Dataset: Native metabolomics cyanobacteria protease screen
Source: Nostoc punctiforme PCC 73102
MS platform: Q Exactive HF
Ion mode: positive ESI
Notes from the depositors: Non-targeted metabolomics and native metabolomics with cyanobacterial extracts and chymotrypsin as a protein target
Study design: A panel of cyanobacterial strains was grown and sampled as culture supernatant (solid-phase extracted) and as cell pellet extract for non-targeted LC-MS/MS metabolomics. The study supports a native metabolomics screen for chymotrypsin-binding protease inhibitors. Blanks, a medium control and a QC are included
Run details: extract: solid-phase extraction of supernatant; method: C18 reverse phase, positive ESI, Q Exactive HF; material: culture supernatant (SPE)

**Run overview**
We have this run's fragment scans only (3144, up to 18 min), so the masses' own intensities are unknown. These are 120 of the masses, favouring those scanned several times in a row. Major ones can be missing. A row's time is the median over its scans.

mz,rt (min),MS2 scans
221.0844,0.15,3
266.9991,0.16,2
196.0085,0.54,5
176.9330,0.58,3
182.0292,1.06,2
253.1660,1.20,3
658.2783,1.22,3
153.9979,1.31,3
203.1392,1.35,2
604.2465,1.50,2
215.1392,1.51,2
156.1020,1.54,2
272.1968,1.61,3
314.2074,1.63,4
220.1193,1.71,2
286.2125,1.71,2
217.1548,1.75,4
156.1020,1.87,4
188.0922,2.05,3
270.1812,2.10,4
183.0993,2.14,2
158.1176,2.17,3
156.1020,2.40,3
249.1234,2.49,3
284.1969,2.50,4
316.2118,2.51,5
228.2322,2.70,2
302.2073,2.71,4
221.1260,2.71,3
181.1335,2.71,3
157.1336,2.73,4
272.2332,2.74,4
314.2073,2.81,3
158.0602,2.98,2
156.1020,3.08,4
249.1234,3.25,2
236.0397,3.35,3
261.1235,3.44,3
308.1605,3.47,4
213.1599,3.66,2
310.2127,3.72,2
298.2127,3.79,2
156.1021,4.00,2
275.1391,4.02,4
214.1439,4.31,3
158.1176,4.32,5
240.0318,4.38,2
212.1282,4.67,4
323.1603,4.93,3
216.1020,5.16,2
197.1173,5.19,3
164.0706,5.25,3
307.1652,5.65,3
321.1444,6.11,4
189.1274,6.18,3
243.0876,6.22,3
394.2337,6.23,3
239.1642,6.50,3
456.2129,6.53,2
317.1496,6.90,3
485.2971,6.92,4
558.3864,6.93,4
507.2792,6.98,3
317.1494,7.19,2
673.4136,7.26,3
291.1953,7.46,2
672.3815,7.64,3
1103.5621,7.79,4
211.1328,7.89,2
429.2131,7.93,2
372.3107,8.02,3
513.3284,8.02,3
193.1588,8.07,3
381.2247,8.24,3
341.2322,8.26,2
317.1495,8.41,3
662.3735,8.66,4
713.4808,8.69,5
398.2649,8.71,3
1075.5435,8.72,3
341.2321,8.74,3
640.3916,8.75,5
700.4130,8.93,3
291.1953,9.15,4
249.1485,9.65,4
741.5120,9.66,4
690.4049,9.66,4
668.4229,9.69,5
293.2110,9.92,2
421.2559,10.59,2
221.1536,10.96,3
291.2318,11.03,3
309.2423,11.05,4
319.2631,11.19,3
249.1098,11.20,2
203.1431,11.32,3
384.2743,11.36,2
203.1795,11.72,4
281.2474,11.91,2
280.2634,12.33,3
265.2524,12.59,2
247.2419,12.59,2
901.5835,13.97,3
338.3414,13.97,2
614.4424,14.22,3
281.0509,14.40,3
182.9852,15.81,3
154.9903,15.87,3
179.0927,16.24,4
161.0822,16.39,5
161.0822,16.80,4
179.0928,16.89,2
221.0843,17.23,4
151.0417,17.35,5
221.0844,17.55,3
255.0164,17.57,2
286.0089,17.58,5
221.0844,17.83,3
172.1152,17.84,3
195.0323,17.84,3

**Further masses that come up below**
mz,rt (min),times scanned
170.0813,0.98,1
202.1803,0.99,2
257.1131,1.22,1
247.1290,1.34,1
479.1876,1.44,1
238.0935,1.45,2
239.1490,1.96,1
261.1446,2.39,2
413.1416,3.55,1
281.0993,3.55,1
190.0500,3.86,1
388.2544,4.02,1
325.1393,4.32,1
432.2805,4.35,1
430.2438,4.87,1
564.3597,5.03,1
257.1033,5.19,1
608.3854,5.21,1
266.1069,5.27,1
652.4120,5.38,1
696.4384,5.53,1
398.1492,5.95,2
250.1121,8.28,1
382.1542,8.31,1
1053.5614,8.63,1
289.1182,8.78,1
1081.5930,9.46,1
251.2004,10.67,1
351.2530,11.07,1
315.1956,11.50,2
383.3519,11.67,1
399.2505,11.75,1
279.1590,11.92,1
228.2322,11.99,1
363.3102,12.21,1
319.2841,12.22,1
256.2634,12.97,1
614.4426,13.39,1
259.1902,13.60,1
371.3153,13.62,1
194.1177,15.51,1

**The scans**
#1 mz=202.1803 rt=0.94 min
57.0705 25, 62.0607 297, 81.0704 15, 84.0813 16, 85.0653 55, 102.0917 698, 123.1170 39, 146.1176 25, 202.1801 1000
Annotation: Neutral formula C11H23NO2 ([M+H]+); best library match 4-Hydroxy-1-(2-hydroxyethyl)-2,2,6,6-tetramethylpiperidine, SMILES CC1(C)CC(O)CC(C)(C)N1CCO. Isomers are not excluded.
Peak formulas, by exact mass:
  62.0607 = C2H8NO+
  81.0704 = C6H9+
  84.0813 = C5H10N+ tetrahydropyridinium (piperidine type)
  85.0653 = C5H9O+
  102.0917 = C5H12NO+
  123.1170 = C9H15+
  146.1176 = C7H16NO2+
  202.1801 = precursor

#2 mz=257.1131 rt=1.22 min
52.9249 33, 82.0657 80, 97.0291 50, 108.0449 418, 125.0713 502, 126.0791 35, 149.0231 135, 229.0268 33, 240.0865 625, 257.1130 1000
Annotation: Tentatively 1-(beta-Ribofuranosyl)-1,4-dihydronicotinamide, NC(=O)C1=CN(C2OC(CO)C(O)C2O)C=CC1 (C11H16N2O5, [M+H]+).
Chance of each structure for C11H16N2O5 [M+H]+:
  0.59 1-(beta-Ribofuranosyl)-1,4-dihydronicotinamide, NC(=O)C1=CN(C2OC(CO)C(O)C2O)C=CC1
  0.03 NC(=O)C1=CN(C2(O)COC(CO)C2O)C=CC1
  0.38 not listed
Peak formulas, by exact mass:
  82.0657 = C5H8N+
  97.0291 = C5H5O2+
  108.0449 = C6H6NO+
  125.0713 = C6H9N2O+
  149.0231 = C8H5O3+
  240.0865 = C11H14NO5+
  257.1130 = precursor

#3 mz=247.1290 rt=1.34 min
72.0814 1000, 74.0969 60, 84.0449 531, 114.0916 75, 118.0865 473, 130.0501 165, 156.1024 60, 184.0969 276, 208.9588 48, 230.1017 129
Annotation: Likely gamma-glutamylvaline, CC(C)C(NC(=O)CCC(N)C(=O)O)C(=O)O (C10H18N2O5, [M+H]+).
Chance of each structure for C10H18N2O5 [M+H]+:
  0.70 gamma-glutamylvaline, CC(C)C(NC(=O)CCC(N)C(=O)O)C(=O)O
  0.04 2-amino-5-[[(1S)-1-carboxybutyl]amino]-5-oxopentanoic acid, CCCC(NC(=O)CCC(N)C(=O)O)C(=O)O
  0.26 not listed
Peak formulas, by exact mass:
  72.0814 = C4H10N+ valine immonium
  74.0969 = C4H12N+
  84.0449 = C4H6NO+
  114.0916 = C6H12NO+
  118.0865 = C5H12NO2+ from *NC(C(=O)O)C(C)C
  130.0501 = C5H8NO3+ from *C(=O)CCC(N)C(=O)O
  156.1024 = C8H14NO2+
  184.0969 = C9H14NO3+

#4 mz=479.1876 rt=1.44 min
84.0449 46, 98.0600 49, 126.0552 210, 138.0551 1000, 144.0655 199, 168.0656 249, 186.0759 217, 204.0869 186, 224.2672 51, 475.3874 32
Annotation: Likely (NAG)(NAM)-None, CC(=O)NC1C(OC2C(CO)OC(O)C(NC(C)=O)C2OC(C)C(=O)O)OC(CO)C(O)C1O or a close isomer (C19H32N2O13, [M+H-H2O]+).
Chance of each structure:
  0.48 (NAG)(NAM)-None, CC(=O)NC1C(OC2C(CO)OC(O)C(NC(C)=O)C2OC(C)C(=O)O)OC(CO)C(O)C1O as [M+H-H2O]+
  0.07 (NAG)(anNAM)-None, CC(=O)NC1C(OC2C3COC(O3)C(NC(C)=O)C2OC(C)C(=O)O)OC(CO)C(O)C1O as [M+H]+
  0.07 beta-MurNAc-(1->4)-GlcpNAc, CC(=O)NC1C(O)OC(CO)C(OC2OC(CO)C(O)C(OC(C)C(=O)O)C2NC(C)=O)C1O as [M+H-H2O]+
  0.03 CC(=O)NC1C(OC(=O)C(C)OC2C(O)C(CO)OC(O)C2NC(C)=O)OC(CO)C(O)C1O as [M+H-H2O]+
  0.35 not listed
Peak formulas, by exact mass:
  84.0449 = C4H6NO+
  98.0600 = C5H8NO+
  126.0552 = C6H8NO2+
  138.0551 = C7H8NO2+
  144.0655 = C6H10NO3+
  168.0656 = C8H10NO3+
  186.0759 = C8H12NO4+
  204.0869 = C8H14NO5+

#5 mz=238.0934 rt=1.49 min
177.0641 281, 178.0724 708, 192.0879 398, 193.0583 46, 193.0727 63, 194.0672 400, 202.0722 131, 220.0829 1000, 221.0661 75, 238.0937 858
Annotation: [M+H]+ of Biopterin (C9H11N5O3); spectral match. CC(O)C(O)c1cnc2[nH]c(N)nc(=O)c2n1.
Peak formulas, by exact mass:
  177.0641 = C7H7N5O+•
  178.0724 = C7H8N5O+
  192.0879 = C8H10N5O+
  193.0727 = C8H9N4O2+
  194.0672 = C7H8N5O2+
  202.0722 = C9H8N5O+
  220.0829 = C9H10N5O2+
  238.0937 = precursor

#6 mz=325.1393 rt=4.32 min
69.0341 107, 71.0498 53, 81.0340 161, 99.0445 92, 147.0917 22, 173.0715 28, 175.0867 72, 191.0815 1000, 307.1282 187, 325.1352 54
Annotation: Likely Quinoxalinedione + 2Methyl +, Cc1cc2[nH]c(=O)c(=O)n(CC(O)C(O)C(O)CO)c2cc1C (C15H20N2O6, [M+H]+). Class: Diazanaphthalenes.
Chance of each structure for C15H20N2O6 [M+H]+:
  0.84 Quinoxalinedione + 2Methyl +, Cc1cc2[nH]c(=O)c(=O)n(CC(O)C(O)C(O)CO)c2cc1C
  0.16 not listed
Peak formulas, by exact mass:
  69.0341 = C4H5O+
  71.0498 = C4H7O+
  81.0340 = C5H5O+
  99.0445 = C5H7O2+
  175.0867 = C10H11N2O+
  191.0815 = C10H11N2O2+ from *n1c(=O)c(=O)[nH]c2cc(C)c(C)cc21

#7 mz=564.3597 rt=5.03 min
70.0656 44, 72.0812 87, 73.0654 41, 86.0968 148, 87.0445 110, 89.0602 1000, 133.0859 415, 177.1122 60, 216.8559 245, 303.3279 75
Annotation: Likely dodecaethylene glycol, OCCOCCOCCOCCOCCOCCOCCOCCOCCOCCOCCOCCO (C24H50O13, [M+NH4]+).
Chance of each structure for C24H50O13 [M+NH4]+:
  0.77 dodecaethylene glycol, OCCOCCOCCOCCOCCOCCOCCOCCOCCOCCOCCOCCO
  0.23 not listed
Peak formulas, by exact mass:
  73.0654 = C4H9O+
  87.0445 = C4H7O2+
  89.0602 = C4H9O2+ from *CCOCCO
  133.0859 = C6H13O3+ from *CCOCCOCCO
  177.1122 = C8H17O4+ from *CCOCCOCCOCCO

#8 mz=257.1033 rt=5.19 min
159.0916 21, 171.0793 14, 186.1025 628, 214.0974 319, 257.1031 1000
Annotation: Likely Lumiflavin, Cc1cc2nc3c(O)nc(=O)nc-3n(C)c2cc1C (C13H12N4O2, [M+H]+).
Chance of each structure for C13H12N4O2 [M+H]+:
  0.82 Lumiflavin, Cc1cc2nc3c(O)nc(=O)nc-3n(C)c2cc1C
  0.18 not listed
Peak formulas, by exact mass:
  186.1025 = C11H12N3+
  214.0974 = C12H12N3O+
  257.1031 = precursor

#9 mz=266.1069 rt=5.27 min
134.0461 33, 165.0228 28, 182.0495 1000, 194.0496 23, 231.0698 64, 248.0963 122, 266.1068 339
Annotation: Likely CSc1nc(NCC=C(C)CO)c2[nH]cnc2n1 (C11H15N5OS, [M+H]+).
Chance of each structure for C11H15N5OS [M+H]+:
  0.80 CSc1nc(NCC=C(C)CO)c2[nH]cnc2n1
  0.20 not listed
Peak formulas, by exact mass:
  182.0495 = C6H8N5S+ from *Nc1nc(SC)nc2nc[nH]c12
  231.0698 = C11H11N4S+
  248.0963 = C11H14N5S+
  266.1068 = precursor

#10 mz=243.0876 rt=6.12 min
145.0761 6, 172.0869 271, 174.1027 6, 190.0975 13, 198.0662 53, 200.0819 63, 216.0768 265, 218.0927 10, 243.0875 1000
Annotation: [M+H]+ of lumichrome (C12H10N4O2); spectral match. Cc1cc2nc3nc(O)nc(O)c3nc2cc1C.
Peak formulas, by exact mass:
  172.0869 = C10H10N3+
  198.0662 = C11H8N3O+
  200.0819 = C11H10N3O+
  216.0768 = C11H10N3O2+
  243.0875 = precursor

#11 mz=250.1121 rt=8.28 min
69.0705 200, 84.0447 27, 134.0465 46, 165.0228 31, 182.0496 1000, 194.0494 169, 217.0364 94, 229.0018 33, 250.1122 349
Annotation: Tentatively N-(3-methylbut-2-enyl)-2-methylsulfanyl-7H-purin-6-amine, CSc1nc(NCC=C(C)C)c2[nH]cnc2n1 (C11H15N5S, [M+H]+).
Chance of each structure for C11H15N5S [M+H]+:
  0.61 N-(3-methylbut-2-enyl)-2-methylsulfanyl-7H-purin-6-amine, CSc1nc(NCC=C(C)C)c2[nH]cnc2n1
  0.39 not listed
Peak formulas, by exact mass:
  69.0705 = C5H9+
  134.0465 = C5H4N5+
  182.0496 = C6H8N5S+
  194.0494 = C7H8N5S+
  250.1122 = precursor

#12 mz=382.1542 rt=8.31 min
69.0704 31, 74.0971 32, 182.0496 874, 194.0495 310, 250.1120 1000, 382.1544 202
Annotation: Likely CSc1nc(NCC=C(C)C)c2ncn(C3OC(CO)C(O)C3O)c2n1 (C16H23N5O4S, [M+H]+).
Chance of each structure for C16H23N5O4S [M+H]+:
  0.78 CSc1nc(NCC=C(C)C)c2ncn(C3OC(CO)C(O)C3O)c2n1
  0.22 not listed

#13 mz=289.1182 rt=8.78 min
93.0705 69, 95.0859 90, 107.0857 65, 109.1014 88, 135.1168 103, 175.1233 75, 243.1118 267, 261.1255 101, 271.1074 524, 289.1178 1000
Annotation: Tentatively Apaziquone, Cn1c(C=CCO)c(CO)c2c1C(=O)C=C(N1CC1)C2=O (C15H16N2O4, [M+H]+).
Chance of each structure for C15H16N2O4 [M+H]+:
  0.51 Apaziquone, Cn1c(C=CCO)c(CO)c2c1C(=O)C=C(N1CC1)C2=O
  0.49 not listed
Peak formulas, by exact mass:
  93.0705 = C7H9+
  95.0859 = C7H11+
  107.0857 = C8H11+
  109.1014 = C8H13+
  175.1233 = C11H15N2+
  271.1074 = C15H15N2O3+
  289.1178 = precursor

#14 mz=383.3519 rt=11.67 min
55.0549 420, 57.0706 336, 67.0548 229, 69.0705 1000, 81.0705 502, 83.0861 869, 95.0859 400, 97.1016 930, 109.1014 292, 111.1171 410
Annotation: A weak lead: FA 24:1;O, C24H46O3, [M+H]+.
Peak formulas, by exact mass:
  55.0549 = C4H7+
  57.0706 = C4H9+
  67.0548 = C5H7+
  69.0705 = C5H9+
  81.0705 = C6H9+
  83.0861 = C6H11+
  95.0859 = C7H11+
  97.1016 = C7H13+
  109.1014 = C8H13+
  111.1171 = C8H15+

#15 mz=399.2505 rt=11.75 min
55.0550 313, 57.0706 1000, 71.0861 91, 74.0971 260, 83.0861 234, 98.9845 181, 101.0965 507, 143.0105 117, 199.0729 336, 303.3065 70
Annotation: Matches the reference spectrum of Tri(butoxyethyl)phosphate. Formula C18H39O7P, ion [M+H]+, structure CCCCOCCOP(=O)(OCCOCCCC)OCCOCCCC.
Peak formulas, by exact mass:
  55.0550 = C4H7+
  57.0706 = C4H9+ from *CCCC
  83.0861 = C6H11+
  98.9845 = H4O4P+
  101.0965 = C6H13O+ from *CCOCCCC
  143.0105 = C2H8O5P+
  199.0729 = C6H16O5P+

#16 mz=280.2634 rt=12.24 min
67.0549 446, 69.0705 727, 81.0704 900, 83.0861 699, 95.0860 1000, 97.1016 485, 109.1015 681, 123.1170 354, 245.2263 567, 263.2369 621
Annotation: A weak lead: FA 18:2 amide, C18H33NO, [M+H]+.
Peak formulas, by exact mass:
  67.0549 = C5H7+
  69.0705 = C5H9+
  81.0704 = C6H9+
  83.0861 = C6H11+
  95.0860 = C7H11+
  97.1016 = C7H13+
  109.1015 = C8H13+
  123.1170 = C9H15+
  245.2263 = C18H29+
  263.2369 = C18H31O+

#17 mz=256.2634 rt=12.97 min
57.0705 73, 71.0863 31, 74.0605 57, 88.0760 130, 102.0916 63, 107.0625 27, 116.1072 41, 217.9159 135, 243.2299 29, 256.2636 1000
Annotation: [M+H]+ of C16H33NO; a weak lead is Palmitamide, CCCCCCCCCCCCCCCC(N)=O or something close to it.
Peak formulas, by exact mass:
  57.0705 = C4H9+
  71.0863 = C5H11+
  74.0605 = C3H8NO+
  88.0760 = C4H10NO+
  102.0916 = C5H12NO+
  116.1072 = C6H14NO+
  256.2636 = precursor

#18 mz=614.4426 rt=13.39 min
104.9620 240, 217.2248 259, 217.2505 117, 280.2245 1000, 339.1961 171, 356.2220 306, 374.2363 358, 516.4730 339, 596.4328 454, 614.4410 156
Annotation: [M+Na]+ of C32H65NO6S; a weak lead is CC(C)CCCCCCCCCCCC(O)C(CS(=O)(=O)O)NC(=O)C(O)CCCCCCCCCCC(C)C or something close to it. Another ion of the same compound would help confirm this.
Peak formulas, by exact mass:
  104.9620 = H2NaO3S+
  280.2245 = C15H31NNaO2+
  374.2363 = C19H36NO4S+
  596.4328 = C32H63NNaO5S+
  614.4410 = precursor

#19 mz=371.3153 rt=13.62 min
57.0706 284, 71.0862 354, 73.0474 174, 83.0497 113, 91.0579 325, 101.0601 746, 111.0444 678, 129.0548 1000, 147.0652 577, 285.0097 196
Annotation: Neutral formula C22H42O4 ([M+H]+); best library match Di(2-ethylhexyl) adipate, SMILES CCCCC(CC)COC(=O)CCCCC(=O)OCC(CC)CCCC.
Peak formulas, by exact mass:
  57.0706 = C4H9+ from *CCCC
  71.0862 = C5H11+
  83.0497 = C5H7O+
  101.0601 = C5H9O2+
  111.0444 = C6H7O2+
  129.0548 = C6H9O3+
  147.0652 = C6H11O4+

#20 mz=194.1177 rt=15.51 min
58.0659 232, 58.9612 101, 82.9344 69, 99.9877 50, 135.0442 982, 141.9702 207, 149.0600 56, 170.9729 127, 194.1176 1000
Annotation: [M]+ of C11H16NO2; a weak lead is (4-carboxyphenyl)methyl-trimethylazanium, C[N+](C)(C)Cc1ccc(C(=O)O)cc1 or something close to it.
Chance of each structure for C11H16NO2 [M]+:
  0.44 (4-carboxyphenyl)methyl-trimethylazanium, C[N+](C)(C)Cc1ccc(C(=O)O)cc1
  0.06 (3-carboxyphenyl)methyl-trimethylazanium, C[N+](C)(C)Cc1cccc(C(=O)O)c1
  0.50 not listed
Peak formulas, by exact mass:
  58.0659 = C3H8N+
  135.0442 = C8H7O2+
  149.0600 = C9H9O2+
  194.1176 = precursor

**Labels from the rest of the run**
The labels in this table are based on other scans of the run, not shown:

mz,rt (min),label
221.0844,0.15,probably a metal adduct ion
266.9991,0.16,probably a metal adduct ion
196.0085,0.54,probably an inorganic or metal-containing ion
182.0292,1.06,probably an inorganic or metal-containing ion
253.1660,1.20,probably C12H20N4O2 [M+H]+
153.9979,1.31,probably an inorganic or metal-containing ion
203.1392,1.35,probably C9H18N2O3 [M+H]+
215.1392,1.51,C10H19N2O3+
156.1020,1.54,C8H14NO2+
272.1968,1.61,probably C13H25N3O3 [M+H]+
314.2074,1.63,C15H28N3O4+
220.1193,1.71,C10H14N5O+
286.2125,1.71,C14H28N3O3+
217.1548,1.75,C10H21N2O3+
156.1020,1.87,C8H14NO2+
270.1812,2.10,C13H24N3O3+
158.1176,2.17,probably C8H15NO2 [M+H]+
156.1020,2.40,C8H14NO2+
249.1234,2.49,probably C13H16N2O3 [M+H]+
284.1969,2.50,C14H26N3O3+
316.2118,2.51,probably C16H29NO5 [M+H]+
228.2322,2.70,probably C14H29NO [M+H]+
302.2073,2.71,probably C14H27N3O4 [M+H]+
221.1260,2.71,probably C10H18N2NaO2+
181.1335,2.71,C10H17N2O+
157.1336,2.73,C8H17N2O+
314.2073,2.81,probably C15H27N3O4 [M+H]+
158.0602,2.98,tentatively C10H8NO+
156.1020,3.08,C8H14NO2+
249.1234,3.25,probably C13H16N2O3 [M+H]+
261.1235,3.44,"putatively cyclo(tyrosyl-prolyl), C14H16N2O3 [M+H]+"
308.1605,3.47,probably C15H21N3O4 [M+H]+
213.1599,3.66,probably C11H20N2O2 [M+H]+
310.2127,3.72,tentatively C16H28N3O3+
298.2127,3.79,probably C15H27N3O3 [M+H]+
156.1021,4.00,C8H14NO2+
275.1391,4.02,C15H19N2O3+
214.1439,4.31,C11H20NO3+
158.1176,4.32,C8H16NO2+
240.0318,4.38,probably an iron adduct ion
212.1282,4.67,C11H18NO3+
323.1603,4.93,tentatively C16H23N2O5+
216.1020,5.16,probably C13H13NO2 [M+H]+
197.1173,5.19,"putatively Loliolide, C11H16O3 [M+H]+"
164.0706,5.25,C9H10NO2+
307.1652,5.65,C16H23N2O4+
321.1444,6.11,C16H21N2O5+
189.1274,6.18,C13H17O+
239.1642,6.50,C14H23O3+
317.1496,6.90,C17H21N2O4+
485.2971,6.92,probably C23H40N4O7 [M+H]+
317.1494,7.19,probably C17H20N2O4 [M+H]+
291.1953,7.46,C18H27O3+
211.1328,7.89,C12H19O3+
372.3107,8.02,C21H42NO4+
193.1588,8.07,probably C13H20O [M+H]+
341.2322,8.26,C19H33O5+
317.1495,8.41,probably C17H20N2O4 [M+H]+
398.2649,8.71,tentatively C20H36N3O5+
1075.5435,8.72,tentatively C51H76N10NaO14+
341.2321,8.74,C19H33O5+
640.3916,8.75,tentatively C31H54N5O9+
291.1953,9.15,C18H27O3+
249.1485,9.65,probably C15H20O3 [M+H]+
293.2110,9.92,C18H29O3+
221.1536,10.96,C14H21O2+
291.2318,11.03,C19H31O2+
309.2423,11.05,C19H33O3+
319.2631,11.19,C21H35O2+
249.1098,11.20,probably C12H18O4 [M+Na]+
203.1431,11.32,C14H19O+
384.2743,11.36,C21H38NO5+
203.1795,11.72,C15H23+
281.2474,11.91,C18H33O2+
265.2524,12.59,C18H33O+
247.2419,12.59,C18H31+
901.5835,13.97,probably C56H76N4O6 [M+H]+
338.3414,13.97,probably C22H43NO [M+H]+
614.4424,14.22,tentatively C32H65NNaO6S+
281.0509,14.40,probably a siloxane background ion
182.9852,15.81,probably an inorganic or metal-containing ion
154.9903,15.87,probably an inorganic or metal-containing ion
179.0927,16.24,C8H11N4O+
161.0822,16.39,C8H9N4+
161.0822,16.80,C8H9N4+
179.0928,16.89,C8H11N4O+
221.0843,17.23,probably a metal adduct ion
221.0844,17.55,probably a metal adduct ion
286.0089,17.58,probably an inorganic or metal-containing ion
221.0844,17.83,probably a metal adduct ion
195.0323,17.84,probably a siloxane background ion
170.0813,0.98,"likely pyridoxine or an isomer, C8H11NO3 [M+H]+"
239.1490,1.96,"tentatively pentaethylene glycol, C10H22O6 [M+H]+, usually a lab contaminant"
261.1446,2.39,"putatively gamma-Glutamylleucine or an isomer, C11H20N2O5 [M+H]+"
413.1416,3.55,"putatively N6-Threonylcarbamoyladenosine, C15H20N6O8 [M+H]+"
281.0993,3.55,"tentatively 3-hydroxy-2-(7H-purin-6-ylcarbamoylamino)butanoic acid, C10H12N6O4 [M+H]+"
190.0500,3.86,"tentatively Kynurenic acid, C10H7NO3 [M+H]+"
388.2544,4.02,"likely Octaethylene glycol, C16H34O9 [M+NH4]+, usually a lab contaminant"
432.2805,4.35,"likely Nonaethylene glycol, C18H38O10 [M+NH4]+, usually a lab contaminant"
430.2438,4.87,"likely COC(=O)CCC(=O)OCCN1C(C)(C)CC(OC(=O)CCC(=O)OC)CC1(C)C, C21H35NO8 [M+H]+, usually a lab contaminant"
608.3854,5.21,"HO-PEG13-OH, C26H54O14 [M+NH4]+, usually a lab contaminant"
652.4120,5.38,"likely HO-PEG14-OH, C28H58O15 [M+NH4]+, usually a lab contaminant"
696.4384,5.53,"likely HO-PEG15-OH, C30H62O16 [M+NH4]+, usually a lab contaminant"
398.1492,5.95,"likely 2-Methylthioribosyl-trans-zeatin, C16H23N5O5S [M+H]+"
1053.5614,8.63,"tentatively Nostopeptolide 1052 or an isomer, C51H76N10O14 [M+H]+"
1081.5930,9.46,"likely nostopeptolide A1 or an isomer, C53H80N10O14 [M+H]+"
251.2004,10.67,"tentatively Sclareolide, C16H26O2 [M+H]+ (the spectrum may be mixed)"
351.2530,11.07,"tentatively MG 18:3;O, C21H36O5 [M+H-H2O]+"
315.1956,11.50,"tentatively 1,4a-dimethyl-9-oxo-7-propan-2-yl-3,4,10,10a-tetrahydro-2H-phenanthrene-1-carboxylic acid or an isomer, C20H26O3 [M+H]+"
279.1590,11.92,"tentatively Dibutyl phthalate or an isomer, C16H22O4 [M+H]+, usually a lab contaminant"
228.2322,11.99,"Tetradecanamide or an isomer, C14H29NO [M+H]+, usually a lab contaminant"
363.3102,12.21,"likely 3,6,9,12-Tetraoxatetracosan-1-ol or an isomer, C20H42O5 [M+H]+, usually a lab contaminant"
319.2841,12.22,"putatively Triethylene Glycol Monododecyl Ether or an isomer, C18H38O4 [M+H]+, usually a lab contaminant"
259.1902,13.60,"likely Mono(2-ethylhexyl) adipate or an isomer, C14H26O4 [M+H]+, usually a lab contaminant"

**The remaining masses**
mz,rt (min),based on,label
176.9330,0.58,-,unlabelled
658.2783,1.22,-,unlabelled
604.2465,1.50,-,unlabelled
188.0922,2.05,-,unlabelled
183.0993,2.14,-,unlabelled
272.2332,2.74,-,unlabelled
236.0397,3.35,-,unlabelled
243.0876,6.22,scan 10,"putatively lumichrome, C12H10N4O2 [M+H]+"
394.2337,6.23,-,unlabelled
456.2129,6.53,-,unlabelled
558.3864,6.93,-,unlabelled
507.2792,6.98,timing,probably [M+Na]+ of the molecule that gives 485.2971 (C23H40N4O7)
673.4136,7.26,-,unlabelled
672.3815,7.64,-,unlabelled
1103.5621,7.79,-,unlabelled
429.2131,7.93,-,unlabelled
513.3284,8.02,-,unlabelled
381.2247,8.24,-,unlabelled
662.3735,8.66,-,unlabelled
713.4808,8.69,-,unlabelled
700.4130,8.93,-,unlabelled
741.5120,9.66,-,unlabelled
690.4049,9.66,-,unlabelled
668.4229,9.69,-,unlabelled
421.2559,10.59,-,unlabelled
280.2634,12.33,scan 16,"tentatively FA 18:2 amide, C18H33NO [M+H]+"
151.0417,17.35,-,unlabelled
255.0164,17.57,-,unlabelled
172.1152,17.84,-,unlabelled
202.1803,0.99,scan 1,"putatively 4-Hydroxy-1-(2-hydroxyethyl)-2,2,6,6-tetramethylpiperidine, C11H23NO2 [M+H]+, usually a lab contaminant"
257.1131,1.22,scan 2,"tentatively 1-(beta-Ribofuranosyl)-1,4-dihydronicotinamide, C11H16N2O5 [M+H]+"
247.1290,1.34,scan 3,"likely gamma-glutamylvaline, C10H18N2O5 [M+H]+"
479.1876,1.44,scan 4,"likely (NAG)(NAM)-None or an isomer, C19H32N2O13 [M+H-H2O]+"
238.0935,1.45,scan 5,"putatively Biopterin, C9H11N5O3 [M+H]+"
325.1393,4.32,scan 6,"likely Quinoxalinedione + 2Methyl +, C15H20N2O6 [M+H]+"
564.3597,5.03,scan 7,"likely dodecaethylene glycol, C24H50O13 [M+NH4]+, usually a lab contaminant"
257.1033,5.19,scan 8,"likely Lumiflavin, C13H12N4O2 [M+H]+"
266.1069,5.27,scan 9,"likely CSc1nc(NCC=C(C)CO)c2[nH]cnc2n1, C11H15N5OS [M+H]+"
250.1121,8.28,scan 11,"tentatively N-(3-methylbut-2-enyl)-2-methylsulfanyl-7H-purin-6-amine, C11H15N5S [M+H]+"
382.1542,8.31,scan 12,"likely CSc1nc(NCC=C(C)C)c2ncn(C3OC(CO)C(O)C3O)c2n1, C16H23N5O4S [M+H]+"
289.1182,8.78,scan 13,"tentatively Apaziquone, C15H16N2O4 [M+H]+"
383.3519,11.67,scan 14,"tentatively FA 24:1;O, C24H46O3 [M+H]+"
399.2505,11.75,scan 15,"putatively Tri(butoxyethyl)phosphate, C18H39O7P [M+H]+, usually a lab contaminant"
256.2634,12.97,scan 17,"tentatively Palmitamide or an isomer, C16H33NO [M+H]+, usually a lab contaminant"
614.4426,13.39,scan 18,"tentatively CC(C)CCCCCCCCCCCC(O)C(CS(=O)(=O)O)NC(=O)C(O)CCCCCCCCCCC(C)C or an isomer, C32H65NO6S [M+Na]+"
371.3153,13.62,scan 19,"putatively Di(2-ethylhexyl) adipate, C22H42O4 [M+H]+, usually a lab contaminant"
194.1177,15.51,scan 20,"tentatively (4-carboxyphenyl)methyl-trimethylazanium or an isomer, C11H16NO2 [M]+, usually a lab contaminant"

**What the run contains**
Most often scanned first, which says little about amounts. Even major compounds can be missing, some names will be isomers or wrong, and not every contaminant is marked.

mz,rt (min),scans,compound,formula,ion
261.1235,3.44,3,putatively cyclo(tyrosyl-prolyl),C14H16N2O3,[M+H]+
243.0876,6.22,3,putatively lumichrome,C12H10N4O2,[M+H]+
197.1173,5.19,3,putatively Loliolide,C11H16O3,[M+H]+
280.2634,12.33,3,tentatively FA 18:2 amide,C18H33NO,[M+H]+
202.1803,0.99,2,"putatively 4-Hydroxy-1-(2-hydroxyethyl)-2,2,6,6-tetramethylpiperidine, usually a lab contaminant",C11H23NO2,[M+H]+
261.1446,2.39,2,putatively gamma-Glutamylleucine or an isomer,C11H20N2O5,[M+H]+
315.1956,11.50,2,"tentatively 1,4a-dimethyl-9-oxo-7-propan-2-yl-3,4,10,10a-tetrahydro-2H-phenanthrene-1-carboxylic acid or an isomer",C20H26O3,[M+H]+
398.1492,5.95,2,likely 2-Methylthioribosyl-trans-zeatin,C16H23N5O5S,[M+H]+
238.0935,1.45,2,putatively Biopterin,C9H11N5O3,[M+H]+
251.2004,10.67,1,tentatively Sclareolide (the spectrum may be mixed),C16H26O2,[M+H]+
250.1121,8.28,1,tentatively N-(3-methylbut-2-enyl)-2-methylsulfanyl-7H-purin-6-amine,C11H15N5S,[M+H]+
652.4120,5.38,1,"likely HO-PEG14-OH, usually a lab contaminant",C28H58O15,[M+NH4]+
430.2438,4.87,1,"likely COC(=O)CCC(=O)OCCN1C(C)(C)CC(OC(=O)CCC(=O)OC)CC1(C)C, usually a lab contaminant",C21H35NO8,[M+H]+
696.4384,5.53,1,"likely HO-PEG15-OH, usually a lab contaminant",C30H62O16,[M+NH4]+
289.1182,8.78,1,tentatively Apaziquone,C15H16N2O4,[M+H]+
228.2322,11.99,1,"Tetradecanamide or an isomer, usually a lab contaminant",C14H29NO,[M+H]+
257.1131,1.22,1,"tentatively 1-(beta-Ribofuranosyl)-1,4-dihydronicotinamide",C11H16N2O5,[M+H]+
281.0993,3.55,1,tentatively 3-hydroxy-2-(7H-purin-6-ylcarbamoylamino)butanoic acid,C10H12N6O4,[M+H]+
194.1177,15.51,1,"tentatively (4-carboxyphenyl)methyl-trimethylazanium or an isomer, usually a lab contaminant",C11H16NO2,[M]+
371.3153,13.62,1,"putatively Di(2-ethylhexyl) adipate, usually a lab contaminant",C22H42O4,[M+H]+
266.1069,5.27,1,likely CSc1nc(NCC=C(C)CO)c2[nH]cnc2n1,C11H15N5OS,[M+H]+
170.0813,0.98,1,likely pyridoxine or an isomer,C8H11NO3,[M+H]+
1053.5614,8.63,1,tentatively Nostopeptolide 1052 or an isomer,C51H76N10O14,[M+H]+
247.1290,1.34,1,likely gamma-glutamylvaline,C10H18N2O5,[M+H]+
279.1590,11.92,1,"tentatively Dibutyl phthalate or an isomer, usually a lab contaminant",C16H22O4,[M+H]+
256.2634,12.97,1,"tentatively Palmitamide or an isomer, usually a lab contaminant",C16H33NO,[M+H]+
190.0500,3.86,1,tentatively Kynurenic acid,C10H7NO3,[M+H]+
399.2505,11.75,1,"putatively Tri(butoxyethyl)phosphate, usually a lab contaminant",C18H39O7P,[M+H]+
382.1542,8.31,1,likely CSc1nc(NCC=C(C)C)c2ncn(C3OC(CO)C(O)C3O)c2n1,C16H23N5O4S,[M+H]+
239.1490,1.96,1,"tentatively pentaethylene glycol, usually a lab contaminant",C10H22O6,[M+H]+
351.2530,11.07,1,tentatively MG 18:3;O,C21H36O5,[M+H-H2O]+
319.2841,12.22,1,"putatively Triethylene Glycol Monododecyl Ether or an isomer, usually a lab contaminant",C18H38O4,[M+H]+
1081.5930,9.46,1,likely nostopeptolide A1 or an isomer,C53H80N10O14,[M+H]+
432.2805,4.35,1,"likely Nonaethylene glycol, usually a lab contaminant",C18H38O10,[M+NH4]+
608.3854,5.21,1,"HO-PEG13-OH, usually a lab contaminant",C26H54O14,[M+NH4]+
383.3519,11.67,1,tentatively FA 24:1;O,C24H46O3,[M+H]+
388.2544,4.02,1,"likely Octaethylene glycol, usually a lab contaminant",C16H34O9,[M+NH4]+
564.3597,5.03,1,"likely dodecaethylene glycol, usually a lab contaminant",C24H50O13,[M+NH4]+
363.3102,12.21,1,"likely 3,6,9,12-Tetraoxatetracosan-1-ol or an isomer, usually a lab contaminant",C20H42O5,[M+H]+
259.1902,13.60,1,"likely Mono(2-ethylhexyl) adipate or an isomer, usually a lab contaminant",C14H26O4,[M+H]+
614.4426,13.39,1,tentatively CC(C)CCCCCCCCCCCC(O)C(CS(=O)(=O)O)NC(=O)C(O)CCCCCCCCCCC(C)C or an isomer,C32H65NO6S,[M+Na]+
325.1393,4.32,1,likely Quinoxalinedione + 2Methyl +,C15H20N2O6,[M+H]+
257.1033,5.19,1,likely Lumiflavin,C13H12N4O2,[M+H]+
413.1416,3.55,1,putatively N6-Threonylcarbamoyladenosine,C15H20N6O8,[M+H]+
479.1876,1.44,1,likely (NAG)(NAM)-None or an isomer,C19H32N2O13,[M+H-H2O]+